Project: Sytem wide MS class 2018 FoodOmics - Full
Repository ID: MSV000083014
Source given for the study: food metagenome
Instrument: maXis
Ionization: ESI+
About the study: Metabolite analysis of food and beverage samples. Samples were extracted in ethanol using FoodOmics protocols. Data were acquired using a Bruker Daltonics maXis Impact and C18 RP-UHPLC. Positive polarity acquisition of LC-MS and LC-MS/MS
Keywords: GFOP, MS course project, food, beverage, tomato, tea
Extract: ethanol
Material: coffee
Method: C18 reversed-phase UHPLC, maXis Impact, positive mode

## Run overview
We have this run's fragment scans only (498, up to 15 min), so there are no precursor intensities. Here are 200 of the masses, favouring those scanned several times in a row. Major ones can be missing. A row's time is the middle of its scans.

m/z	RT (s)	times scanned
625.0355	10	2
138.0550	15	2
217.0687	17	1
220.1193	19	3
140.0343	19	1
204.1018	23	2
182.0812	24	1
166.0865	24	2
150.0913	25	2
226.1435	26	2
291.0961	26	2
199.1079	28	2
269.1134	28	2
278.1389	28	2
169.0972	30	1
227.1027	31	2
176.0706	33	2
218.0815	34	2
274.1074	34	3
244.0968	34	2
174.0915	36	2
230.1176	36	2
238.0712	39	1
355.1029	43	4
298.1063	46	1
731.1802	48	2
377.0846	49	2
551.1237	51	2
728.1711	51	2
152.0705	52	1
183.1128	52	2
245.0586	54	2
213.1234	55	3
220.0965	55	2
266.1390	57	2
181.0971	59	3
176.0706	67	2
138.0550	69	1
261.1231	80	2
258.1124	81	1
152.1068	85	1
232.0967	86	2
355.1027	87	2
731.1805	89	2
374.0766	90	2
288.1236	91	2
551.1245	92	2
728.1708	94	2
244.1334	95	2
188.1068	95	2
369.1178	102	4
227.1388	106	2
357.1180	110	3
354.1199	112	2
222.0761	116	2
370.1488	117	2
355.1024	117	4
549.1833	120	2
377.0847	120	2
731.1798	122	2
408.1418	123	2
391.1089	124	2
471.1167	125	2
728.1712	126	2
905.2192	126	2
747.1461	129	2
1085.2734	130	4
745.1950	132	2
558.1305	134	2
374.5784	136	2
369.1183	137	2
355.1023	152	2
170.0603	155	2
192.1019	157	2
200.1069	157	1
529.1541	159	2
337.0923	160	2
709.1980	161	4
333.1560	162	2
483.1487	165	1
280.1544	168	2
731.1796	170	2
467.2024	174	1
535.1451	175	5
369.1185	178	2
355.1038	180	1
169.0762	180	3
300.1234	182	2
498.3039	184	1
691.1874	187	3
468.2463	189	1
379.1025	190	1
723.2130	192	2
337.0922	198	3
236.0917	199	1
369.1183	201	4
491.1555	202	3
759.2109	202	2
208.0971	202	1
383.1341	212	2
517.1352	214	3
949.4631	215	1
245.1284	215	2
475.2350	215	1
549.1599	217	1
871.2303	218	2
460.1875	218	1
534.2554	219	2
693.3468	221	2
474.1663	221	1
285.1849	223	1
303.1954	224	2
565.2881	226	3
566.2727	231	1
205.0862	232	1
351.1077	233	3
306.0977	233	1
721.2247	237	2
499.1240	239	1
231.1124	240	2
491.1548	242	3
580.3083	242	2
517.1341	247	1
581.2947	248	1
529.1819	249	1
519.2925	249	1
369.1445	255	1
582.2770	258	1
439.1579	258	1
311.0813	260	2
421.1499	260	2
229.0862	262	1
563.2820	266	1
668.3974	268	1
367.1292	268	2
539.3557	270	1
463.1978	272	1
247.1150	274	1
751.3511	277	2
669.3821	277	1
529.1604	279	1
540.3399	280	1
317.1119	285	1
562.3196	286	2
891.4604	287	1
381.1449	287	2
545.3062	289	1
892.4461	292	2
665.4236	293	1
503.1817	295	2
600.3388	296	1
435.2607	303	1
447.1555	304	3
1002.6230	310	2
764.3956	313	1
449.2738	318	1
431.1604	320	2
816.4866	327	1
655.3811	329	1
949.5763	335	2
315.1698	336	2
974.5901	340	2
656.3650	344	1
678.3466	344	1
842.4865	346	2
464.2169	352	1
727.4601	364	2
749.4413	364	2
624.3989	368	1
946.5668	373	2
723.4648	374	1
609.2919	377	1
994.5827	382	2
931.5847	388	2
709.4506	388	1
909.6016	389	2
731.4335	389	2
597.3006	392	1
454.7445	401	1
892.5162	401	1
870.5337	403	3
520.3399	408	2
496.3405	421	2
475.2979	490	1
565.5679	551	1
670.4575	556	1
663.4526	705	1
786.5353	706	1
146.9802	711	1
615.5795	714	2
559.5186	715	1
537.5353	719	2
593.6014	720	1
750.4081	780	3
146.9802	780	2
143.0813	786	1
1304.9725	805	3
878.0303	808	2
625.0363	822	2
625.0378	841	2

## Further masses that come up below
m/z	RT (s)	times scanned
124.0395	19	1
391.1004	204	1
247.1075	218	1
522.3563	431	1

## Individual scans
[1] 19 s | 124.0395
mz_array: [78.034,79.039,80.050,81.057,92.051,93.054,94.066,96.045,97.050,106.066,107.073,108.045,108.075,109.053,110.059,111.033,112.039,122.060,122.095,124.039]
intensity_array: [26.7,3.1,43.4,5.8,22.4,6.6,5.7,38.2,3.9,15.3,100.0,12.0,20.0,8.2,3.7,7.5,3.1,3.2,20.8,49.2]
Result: Mass differences fit CO to 96.045, CO2 to 80.050, CH2O2 to 78.034. Fragment formulas: 96.045 C5H6NO+, 80.050 C5H6N+, 78.034 C5H4N+. [M+H]+ of C6H5NO2, probably nicotinic acid, O=C(O)c1cccnc1.

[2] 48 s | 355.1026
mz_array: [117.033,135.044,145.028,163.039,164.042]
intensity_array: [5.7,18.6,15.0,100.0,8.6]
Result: Assigned ions: 145.028 C9H5O2+, 135.044 C8H7O2+. [M+H]+, C16H18O9, O=C(C=Cc1ccc(O)c(O)c1)OC1CC(O)(C(=O)O)CC(O)C1O, Chlorogenic Acid [level 2] Could also be Cryptochlorogenic acid (O=C(C=Cc1ccc(O)c(O)c1)OC1C(O)CC(O)(C(=O)O)CC1O).

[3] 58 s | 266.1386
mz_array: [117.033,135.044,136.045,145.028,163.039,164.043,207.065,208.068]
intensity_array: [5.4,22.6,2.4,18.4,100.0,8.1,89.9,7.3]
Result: Assigned ions: 207.065 C11H11O4+, 145.028 C9H5O2+, 135.044 C8H7O2+, 117.033 C8H5O+. Level 2: Caffeoylcholine | C14H20NO4 | [M]+ | C[N+](C)(C)CCOC(=O)C=Cc1ccc(O)c(O)c1

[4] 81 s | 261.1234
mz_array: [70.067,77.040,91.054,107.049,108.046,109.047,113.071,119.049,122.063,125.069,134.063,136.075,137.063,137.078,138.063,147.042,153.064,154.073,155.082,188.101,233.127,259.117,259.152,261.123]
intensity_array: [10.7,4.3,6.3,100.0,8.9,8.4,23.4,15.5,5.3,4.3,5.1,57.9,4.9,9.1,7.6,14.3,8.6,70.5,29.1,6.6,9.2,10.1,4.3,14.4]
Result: [M+H]+ of C14H16N2O3; best candidate, uncertain: cyclo(Phe-4-Hyp), O=C1C(Cc2ccccc2)N=C(O)C2CC(O)CN12. This spectrum alone may not be enough to confirm it.
Ranked candidates for C14H16N2O3 [M+H]+:
  0.53 cyclo(Phe-4-Hyp), O=C1C(Cc2ccccc2)N=C(O)C2CC(O)CN12
  0.03 cyclo(-L-Phe-D-6-Hyp), O=C1C(Cc2ccccc2)N=C(O)C2(O)CCCN12
  0.44 other

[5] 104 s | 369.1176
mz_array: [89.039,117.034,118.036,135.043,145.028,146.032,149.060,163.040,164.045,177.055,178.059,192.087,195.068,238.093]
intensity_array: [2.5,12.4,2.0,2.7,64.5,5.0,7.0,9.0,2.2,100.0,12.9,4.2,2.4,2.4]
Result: Peaks explained: 177.055 C10H9O3+, 145.028 C9H5O2+, 117.034 C8H5O+. 3-O-Feruloylquinic acid, COc1cc(C=CC(=O)OC2CC(O)(C(=O)O)CC(O)C2O)ccc1O or a close isomer (C17H20O9, [M+H]+). Class: Organooxygen compounds.
Ranked candidates for C17H20O9 [M+H]+:
  0.38 3-O-Feruloylquinic acid, COc1cc(C=CC(=O)OC2CC(O)(C(=O)O)CC(O)C2O)ccc1O
  0.08 COc1ccc(C=CC(=O)OC2CC(O)(C(=O)O)CC(O)C2O)cc1O
  0.04 4-Feruloylquinic acid, COc1cc(C=CC(=O)OC2C(O)CC(O)(C(=O)O)CC2O)ccc1O
  0.50 other

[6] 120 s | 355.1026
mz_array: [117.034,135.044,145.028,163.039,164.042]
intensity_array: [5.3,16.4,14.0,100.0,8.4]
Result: Assigned product ions: 145.028 C9H5O2+, 135.044 C8H7O2+. Level 2: Chlorogenic Acid | C16H18O9 | [M+H]+ | Oc1cc(C=CC(=O)OC2CC(O)(C(=O)O)CC(O)C2O)ccc1O Alternative with the same formula: Cryptochlorogenic acid (O=C(C=Cc1ccc(O)c(O)c1)OC1C(O)CC(O)(C(=O)O)CC1O).

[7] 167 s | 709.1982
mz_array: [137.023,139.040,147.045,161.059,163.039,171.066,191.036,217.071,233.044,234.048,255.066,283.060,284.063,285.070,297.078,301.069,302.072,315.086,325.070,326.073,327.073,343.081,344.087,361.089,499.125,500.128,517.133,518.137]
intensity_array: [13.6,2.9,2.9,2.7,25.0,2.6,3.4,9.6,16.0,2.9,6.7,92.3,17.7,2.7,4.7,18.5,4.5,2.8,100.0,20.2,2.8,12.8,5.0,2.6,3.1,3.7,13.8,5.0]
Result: Fragment formulas: 325.070 C18H13O6+, 283.060 C16H11O5+, 233.044 C12H9O5+. Ion C32H37O18+, likely [M+H]+ of C32H36O18; structure open.

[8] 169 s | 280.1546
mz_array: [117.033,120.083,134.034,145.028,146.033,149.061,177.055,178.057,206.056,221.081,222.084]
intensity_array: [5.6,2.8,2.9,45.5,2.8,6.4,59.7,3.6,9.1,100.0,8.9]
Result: Mass differences fit C3H9N to 221.081. [M]+ of C15H22NO4, probably Feruloylcholine, COc1cc(C=CC(=O)OCC[N+](C)(C)C)ccc1O.
Ranked candidates for C15H22NO4 [M]+:
  0.77 Feruloylcholine, COc1cc(C=CC(=O)OCC[N+](C)(C)C)ccc1O
  0.05 COc1ccc(C=CC(=O)OCC[N+](C)(C)C)cc1O
  0.18 other

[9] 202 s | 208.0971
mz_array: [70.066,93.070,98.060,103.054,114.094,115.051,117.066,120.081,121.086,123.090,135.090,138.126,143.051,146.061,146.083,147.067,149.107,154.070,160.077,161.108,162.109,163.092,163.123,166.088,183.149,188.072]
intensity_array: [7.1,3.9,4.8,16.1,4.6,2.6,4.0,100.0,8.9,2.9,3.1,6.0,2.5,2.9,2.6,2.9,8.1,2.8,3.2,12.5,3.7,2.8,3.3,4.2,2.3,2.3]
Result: Assigned product ions: 120.081 C8H10N+, 103.054 C8H7+, 98.060 C5H8NO+, 70.066 C4H8N+. [M+H]+ of C11H13NO3, probably N-acetylphenylalanine, CC(=O)NC(Cc1ccccc1)C(=O)O.
Ranked candidates for C11H13NO3 [M+H]+:
  0.72 N-acetylphenylalanine, CC(=O)NC(Cc1ccccc1)C(=O)O
  0.28 other

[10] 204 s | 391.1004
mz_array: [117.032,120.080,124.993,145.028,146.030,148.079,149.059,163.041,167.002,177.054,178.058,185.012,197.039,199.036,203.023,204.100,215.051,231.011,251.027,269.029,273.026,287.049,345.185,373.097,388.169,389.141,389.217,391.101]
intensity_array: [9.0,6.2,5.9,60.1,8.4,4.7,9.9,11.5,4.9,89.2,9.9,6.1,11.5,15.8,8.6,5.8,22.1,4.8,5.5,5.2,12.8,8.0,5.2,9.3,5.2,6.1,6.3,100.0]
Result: [M+Na]+ of C17H20O9; a weak lead is COC1C(O)CC(O)(C(=O)O)CC1OC(=O)C=Cc1ccc(O)c(O)c1 or something close to it. This ion alone may not settle the call.

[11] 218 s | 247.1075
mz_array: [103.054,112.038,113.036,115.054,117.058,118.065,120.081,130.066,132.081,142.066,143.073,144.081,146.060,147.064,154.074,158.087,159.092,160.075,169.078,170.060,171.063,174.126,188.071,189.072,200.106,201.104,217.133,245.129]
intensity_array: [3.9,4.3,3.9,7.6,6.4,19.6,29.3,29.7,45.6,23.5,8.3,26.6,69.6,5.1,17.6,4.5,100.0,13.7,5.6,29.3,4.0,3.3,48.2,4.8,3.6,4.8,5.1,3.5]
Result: Peaks explained: 188.071 C11H10NO2+, 159.092 C10H11N2+, 146.060 C9H8NO+. [M+H]+, C13H14N2O3, C(C)(O)=NC(Cc1c[nH]c2ccccc12)C(=O)O, N-Acetyltryptophan [level 2]

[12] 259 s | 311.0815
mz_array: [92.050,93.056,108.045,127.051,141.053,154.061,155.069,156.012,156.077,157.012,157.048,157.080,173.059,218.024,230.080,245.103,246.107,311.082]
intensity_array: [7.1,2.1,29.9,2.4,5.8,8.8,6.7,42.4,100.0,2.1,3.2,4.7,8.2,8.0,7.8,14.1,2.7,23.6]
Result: Fragment formulas: 156.077 C6H10N3O2+, 156.012 C6H6NO2S+. [M+H]+ of C12H14N4O4S, probably Sulfadimethoxine, COc1cc(NS(=O)(=O)c2ccc(N)cc2)nc(OC)n1. Class: Benzene and substituted derivatives.
Ranked candidates for C12H14N4O4S [M+H]+:
  0.79 Sulfadimethoxine, COc1cc(NS(=O)(=O)c2ccc(N)cc2)nc(OC)n1
  0.09 sulphamoprine, COc1cc(OC)nc(NS(=O)(=O)c2ccc(N)cc2)n1
  0.05 Sulfadoxine, COc1ncnc(NS(=O)(=O)c2ccc(N)cc2)c1OC
  0.07 other

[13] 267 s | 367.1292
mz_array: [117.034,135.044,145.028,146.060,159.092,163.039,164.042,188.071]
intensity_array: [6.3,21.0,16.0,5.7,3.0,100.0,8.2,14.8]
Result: Assigned ions: 188.071 C11H10NO2+, 145.028 C9H5O2+, 135.044 C8H7O2+. [M+H]+ of N-Caffeoyltryptophan (C20H18N2O5); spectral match. O=C(C=Cc1ccc(O)c(O)c1)NC(Cc1c[nH]c2ccccc12)C(=O)O

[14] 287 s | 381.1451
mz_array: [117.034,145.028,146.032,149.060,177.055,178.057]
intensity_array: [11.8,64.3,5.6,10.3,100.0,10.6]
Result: [M+H]+ of C21H20N2O5; probably COc1cc(C=CC(=O)NC(Cc2c[nH]c3ccccc23)C(=O)O)ccc1O or a near isomer.
Ranked candidates for C21H20N2O5 [M+H]+:
  0.45 COc1cc(C=CC(=O)NC(Cc2c[nH]c3ccccc23)C(=O)O)ccc1O
  0.05 COc1cc(C=CC(=O)OC(=O)C(N)Cc2c[nH]c3ccccc23)ccc1O (in silico)
  0.50 other

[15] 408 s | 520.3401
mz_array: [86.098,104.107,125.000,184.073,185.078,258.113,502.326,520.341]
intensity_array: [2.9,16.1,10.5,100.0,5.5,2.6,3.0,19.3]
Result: Assigned product ions: 184.073 C5H15NO4P+, 125.000 C2H6O4P+, 104.107 C5H14NO+. Fragments are those of a lysophosphatidylcholine. Mass fits LPC 18:2, C26H50NO7P, as [M+H]+. Double-bond position and branching are not determined.

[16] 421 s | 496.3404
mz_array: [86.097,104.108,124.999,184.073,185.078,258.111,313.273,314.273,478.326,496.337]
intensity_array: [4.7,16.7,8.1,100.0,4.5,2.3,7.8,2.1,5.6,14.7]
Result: Peaks explained: 184.073 C5H15NO4P+, 124.999 C2H6O4P+, 104.108 C5H14NO+, 86.097 C5H12N+. Fragments are those of a lysophosphatidylcholine. Mass fits LPC 16:0, C24H50NO7P, as [M+H]+.

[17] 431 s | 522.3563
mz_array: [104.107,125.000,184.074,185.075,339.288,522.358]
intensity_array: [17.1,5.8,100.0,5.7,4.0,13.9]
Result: Assigned ions: 184.074 C5H15NO4P+, 125.000 C2H6O4P+, 104.107 C5H14NO+. [M+H]+ of LPC 18:1, C26H52NO7P (rule-based lipid annotation).

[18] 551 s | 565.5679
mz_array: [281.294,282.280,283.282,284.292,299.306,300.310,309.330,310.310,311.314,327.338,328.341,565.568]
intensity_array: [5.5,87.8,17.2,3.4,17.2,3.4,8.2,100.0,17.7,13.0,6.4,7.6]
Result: Assigned ions: 310.310 C20H40NO+, 299.306 C18H39N2O+, 282.280 C18H36NO+. [M+H]+ of C36H72N2O2; a weak lead is N-[2-(hexadecanoylamino)ethyl]octadecanamide, CCCCCCCCCCCCCCCCCC(=O)NCCNC(=O)CCCCCCCCCCCCCCC or something close to it.
Ranked candidates for C36H72N2O2 [M+H]+:
  0.43 N-[2-(hexadecanoylamino)ethyl]octadecanamide, CCCCCCCCCCCCCCCCCC(=O)NCCNC(=O)CCCCCCCCCCCCCCC
  0.57 other

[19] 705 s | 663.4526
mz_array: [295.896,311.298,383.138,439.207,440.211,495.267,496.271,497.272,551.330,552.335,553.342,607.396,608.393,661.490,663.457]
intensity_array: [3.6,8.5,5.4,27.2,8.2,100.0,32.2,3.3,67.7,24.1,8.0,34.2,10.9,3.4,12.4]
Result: Assigned product ions: 551.330 C34H48O4P+, 495.267 C30H40O4P+. C42H63O4P, seen as [M+H]+. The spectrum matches Tris(2,4-di-tert-butylphenyl)phosphate, CC(C)(C)c1ccc(OP(=O)(Oc2ccc(C(C)(C)C)cc2C(C)(C)C)Oc2ccc(C(C)(C)C)cc2C(C)(C)C)c(C(C)(C)C)c1 (MSI level 2).

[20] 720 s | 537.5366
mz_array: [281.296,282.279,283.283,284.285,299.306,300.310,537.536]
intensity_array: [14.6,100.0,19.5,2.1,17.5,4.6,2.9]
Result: Assigned ions: 299.306 C18H39N2O+, 282.279 C18H36NO+, 281.296 C18H37N2+. [M+H]+ of C34H68N2O2; a weak lead is N-[2-(hexadecanoylamino)ethyl]hexadecanamide, CCCCCCCCCCCCCCCC(=O)NCCNC(=O)CCCCCCCCCCCCCCC or something close to it.

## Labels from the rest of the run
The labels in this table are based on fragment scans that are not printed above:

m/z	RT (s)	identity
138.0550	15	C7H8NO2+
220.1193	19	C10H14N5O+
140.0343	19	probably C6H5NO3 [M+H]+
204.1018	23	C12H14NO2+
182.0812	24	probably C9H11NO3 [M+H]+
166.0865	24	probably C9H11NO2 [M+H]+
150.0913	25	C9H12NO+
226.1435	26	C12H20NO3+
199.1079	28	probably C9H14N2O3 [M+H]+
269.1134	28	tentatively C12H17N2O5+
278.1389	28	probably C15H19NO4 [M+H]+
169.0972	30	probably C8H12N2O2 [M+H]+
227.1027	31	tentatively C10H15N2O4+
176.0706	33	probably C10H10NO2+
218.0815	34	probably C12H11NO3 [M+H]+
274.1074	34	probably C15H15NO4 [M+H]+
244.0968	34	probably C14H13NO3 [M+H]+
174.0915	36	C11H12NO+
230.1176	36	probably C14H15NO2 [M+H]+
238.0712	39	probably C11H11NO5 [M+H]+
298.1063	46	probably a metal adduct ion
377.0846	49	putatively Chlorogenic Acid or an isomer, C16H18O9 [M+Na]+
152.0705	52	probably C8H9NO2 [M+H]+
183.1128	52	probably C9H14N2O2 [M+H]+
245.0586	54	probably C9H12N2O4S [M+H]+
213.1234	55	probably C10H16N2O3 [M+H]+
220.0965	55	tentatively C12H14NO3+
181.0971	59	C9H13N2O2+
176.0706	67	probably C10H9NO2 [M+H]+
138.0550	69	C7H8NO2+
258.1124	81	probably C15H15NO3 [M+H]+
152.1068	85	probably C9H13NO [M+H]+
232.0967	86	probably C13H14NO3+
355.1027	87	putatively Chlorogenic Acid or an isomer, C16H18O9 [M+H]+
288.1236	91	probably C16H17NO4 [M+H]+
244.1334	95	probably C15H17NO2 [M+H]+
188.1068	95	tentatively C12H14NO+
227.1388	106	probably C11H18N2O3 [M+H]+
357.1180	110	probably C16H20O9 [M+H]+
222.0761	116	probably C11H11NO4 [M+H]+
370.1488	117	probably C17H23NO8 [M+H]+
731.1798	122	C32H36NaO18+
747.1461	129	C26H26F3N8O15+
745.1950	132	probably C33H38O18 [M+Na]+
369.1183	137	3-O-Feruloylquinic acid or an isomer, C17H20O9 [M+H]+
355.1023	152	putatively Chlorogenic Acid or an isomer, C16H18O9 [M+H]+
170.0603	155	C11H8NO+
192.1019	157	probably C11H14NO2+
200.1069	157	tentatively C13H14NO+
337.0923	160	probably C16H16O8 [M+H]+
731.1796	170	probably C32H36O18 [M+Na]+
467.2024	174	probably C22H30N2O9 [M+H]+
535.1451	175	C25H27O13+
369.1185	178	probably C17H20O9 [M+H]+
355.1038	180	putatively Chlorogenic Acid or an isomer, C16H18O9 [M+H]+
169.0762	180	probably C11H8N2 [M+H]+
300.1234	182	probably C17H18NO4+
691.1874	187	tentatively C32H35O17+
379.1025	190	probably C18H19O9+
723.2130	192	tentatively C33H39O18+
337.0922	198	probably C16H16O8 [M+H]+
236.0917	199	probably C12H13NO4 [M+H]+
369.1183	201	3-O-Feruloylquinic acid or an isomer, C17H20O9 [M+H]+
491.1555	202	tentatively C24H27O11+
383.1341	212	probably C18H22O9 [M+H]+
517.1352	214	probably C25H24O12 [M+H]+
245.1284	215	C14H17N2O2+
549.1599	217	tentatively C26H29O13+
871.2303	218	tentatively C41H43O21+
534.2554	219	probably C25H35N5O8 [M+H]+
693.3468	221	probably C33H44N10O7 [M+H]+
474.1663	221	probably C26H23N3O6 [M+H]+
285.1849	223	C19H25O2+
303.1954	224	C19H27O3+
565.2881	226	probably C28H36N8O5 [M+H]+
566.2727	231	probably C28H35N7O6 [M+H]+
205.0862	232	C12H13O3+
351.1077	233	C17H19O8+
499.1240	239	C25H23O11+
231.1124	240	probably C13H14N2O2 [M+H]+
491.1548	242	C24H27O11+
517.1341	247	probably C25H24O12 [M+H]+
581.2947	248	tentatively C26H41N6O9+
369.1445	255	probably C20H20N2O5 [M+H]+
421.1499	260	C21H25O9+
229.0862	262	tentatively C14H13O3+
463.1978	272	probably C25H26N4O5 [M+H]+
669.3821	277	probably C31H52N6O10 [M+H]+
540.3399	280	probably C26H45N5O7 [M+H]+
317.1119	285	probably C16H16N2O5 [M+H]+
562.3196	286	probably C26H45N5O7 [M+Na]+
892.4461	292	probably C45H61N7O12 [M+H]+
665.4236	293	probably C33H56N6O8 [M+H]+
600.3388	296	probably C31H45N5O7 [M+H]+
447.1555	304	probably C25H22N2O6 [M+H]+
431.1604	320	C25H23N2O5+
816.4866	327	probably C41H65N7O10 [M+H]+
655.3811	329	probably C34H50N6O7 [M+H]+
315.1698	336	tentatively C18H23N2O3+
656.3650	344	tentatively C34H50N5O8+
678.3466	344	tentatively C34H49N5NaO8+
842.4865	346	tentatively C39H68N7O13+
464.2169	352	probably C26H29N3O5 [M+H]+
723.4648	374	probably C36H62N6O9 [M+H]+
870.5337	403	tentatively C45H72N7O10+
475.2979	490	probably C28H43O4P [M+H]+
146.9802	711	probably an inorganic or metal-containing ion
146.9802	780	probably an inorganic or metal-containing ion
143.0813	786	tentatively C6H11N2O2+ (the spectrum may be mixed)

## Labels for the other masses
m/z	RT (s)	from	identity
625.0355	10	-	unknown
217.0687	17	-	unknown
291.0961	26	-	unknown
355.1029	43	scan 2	putatively Chlorogenic Acid or an isomer, C16H18O9 [M+H]+
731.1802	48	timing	probably [2M+Na]+ of the molecule that gives 377.0846 (putatively Chlorogenic Acid or an isomer)
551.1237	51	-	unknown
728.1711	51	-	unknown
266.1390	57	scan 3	putatively Caffeoylcholine, C14H20NO4 [M]+
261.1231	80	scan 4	tentatively cyclo(Phe-4-Hyp), C14H16N2O3 [M+H]+
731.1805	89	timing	probably [2M+Na]+ of the molecule that gives 355.1027 (putatively Chlorogenic Acid or an isomer)
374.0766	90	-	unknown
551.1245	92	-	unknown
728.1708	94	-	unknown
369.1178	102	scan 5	3-O-Feruloylquinic acid or an isomer, C17H20O9 [M+H]+
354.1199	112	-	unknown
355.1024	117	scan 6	putatively Chlorogenic Acid or an isomer, C16H18O9 [M+H]+
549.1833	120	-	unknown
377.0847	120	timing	probably [M+Na]+ of the molecule that gives 355.1024 (putatively Chlorogenic Acid or an isomer)
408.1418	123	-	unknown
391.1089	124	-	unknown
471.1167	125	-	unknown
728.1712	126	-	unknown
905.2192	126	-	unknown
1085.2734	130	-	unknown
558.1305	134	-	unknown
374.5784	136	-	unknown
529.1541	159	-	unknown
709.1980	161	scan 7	probably C32H36O18 [M+H]+
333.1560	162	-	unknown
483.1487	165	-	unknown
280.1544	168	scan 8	likely Feruloylcholine, C15H22NO4 [M]+
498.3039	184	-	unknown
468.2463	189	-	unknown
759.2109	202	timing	probably [2M+Na]+ of the molecule that gives 369.1183 (3-O-Feruloylquinic acid or an isomer)
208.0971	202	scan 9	likely N-acetylphenylalanine, C11H13NO3 [M+H]+
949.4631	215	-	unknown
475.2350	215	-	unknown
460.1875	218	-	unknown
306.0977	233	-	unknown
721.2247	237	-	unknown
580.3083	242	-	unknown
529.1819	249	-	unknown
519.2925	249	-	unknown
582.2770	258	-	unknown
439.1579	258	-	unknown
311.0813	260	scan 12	likely Sulfadimethoxine, C12H14N4O4S [M+H]+, often an added standard
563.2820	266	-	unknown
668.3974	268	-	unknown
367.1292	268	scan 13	putatively N-Caffeoyltryptophan, C20H18N2O5 [M+H]+
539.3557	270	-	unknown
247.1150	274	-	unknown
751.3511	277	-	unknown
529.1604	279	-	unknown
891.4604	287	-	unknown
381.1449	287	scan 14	likely COc1cc(C=CC(=O)NC(Cc2c[nH]c3ccccc23)C(=O)O)ccc1O or an isomer, C21H20N2O5 [M+H]+
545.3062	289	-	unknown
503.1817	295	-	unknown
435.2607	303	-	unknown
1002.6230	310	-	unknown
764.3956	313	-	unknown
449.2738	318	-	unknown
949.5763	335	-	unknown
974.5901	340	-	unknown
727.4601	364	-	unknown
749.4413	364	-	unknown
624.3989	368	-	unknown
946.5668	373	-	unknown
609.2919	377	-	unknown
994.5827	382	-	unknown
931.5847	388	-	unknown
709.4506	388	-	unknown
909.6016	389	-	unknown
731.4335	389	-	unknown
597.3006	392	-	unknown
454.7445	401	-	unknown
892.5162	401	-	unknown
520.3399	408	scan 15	LPC 18:2, C26H50NO7P [M+H]+
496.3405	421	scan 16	LPC 16:0, C24H50NO7P [M+H]+
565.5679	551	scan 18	tentatively N-[2-(hexadecanoylamino)ethyl]octadecanamide or an isomer, C36H72N2O2 [M+H]+, usually a lab contaminant
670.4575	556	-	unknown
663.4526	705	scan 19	putatively Tris(2,4-di-tert-butylphenyl)phosphate, C42H63O4P [M+H]+, usually a lab contaminant
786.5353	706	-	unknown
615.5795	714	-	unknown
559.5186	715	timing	probably [M+Na]+ of the molecule that gives 537.5353 (tentatively N-[2-(hexadecanoylamino)ethyl]hexadecanamide or an isomer), usually a lab contaminant
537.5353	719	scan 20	tentatively N-[2-(hexadecanoylamino)ethyl]hexadecanamide or an isomer, C34H68N2O2 [M+H]+, usually a lab contaminant
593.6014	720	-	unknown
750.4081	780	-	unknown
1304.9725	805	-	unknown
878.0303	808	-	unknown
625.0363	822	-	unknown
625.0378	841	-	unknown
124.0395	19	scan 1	likely nicotinic acid, C6H5NO2 [M+H]+
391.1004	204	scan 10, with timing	tentatively COC1C(O)CC(O)(C(=O)O)CC1OC(=O)C=Cc1ccc(O)c(O)c1 or an isomer, C17H20O9 [M+Na]+, though it may just be [M+Na]+ of the molecule that gives 369.1183 (3-O-Feruloylquinic acid or an isomer)
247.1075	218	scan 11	putatively N-Acetyltryptophan, C13H14N2O3 [M+H]+
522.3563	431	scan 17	LPC 18:1, C26H52NO7P [M+H]+

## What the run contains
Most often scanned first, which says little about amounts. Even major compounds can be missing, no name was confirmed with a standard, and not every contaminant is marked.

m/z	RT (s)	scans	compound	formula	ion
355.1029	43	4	putatively Chlorogenic Acid or an isomer	C16H18O9	[M+H]+
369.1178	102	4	3-O-Feruloylquinic acid or an isomer	C17H20O9	[M+H]+
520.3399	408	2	LPC 18:2	C26H50NO7P	[M+H]+
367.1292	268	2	putatively N-Caffeoyltryptophan	C20H18N2O5	[M+H]+
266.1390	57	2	putatively Caffeoylcholine	C14H20NO4	[M]+
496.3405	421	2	LPC 16:0	C24H50NO7P	[M+H]+
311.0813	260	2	likely Sulfadimethoxine, often an added standard	C12H14N4O4S	[M+H]+
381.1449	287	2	likely COc1cc(C=CC(=O)NC(Cc2c[nH]c3ccccc23)C(=O)O)ccc1O or an isomer	C21H20N2O5	[M+H]+
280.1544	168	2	likely Feruloylcholine	C15H22NO4	[M]+
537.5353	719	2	tentatively N-[2-(hexadecanoylamino)ethyl]hexadecanamide or an isomer, usually a lab contaminant	C34H68N2O2	[M+H]+
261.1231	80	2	tentatively cyclo(Phe-4-Hyp)	C14H16N2O3	[M+H]+
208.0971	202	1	likely N-acetylphenylalanine	C11H13NO3	[M+H]+
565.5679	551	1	tentatively N-[2-(hexadecanoylamino)ethyl]octadecanamide or an isomer, usually a lab contaminant	C36H72N2O2	[M+H]+
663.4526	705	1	putatively Tris(2,4-di-tert-butylphenyl)phosphate, usually a lab contaminant	C42H63O4P	[M+H]+
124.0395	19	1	likely nicotinic acid	C6H5NO2	[M+H]+
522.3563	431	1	LPC 18:1	C26H52NO7P	[M+H]+
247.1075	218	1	putatively N-Acetyltryptophan	C13H14N2O3	[M+H]+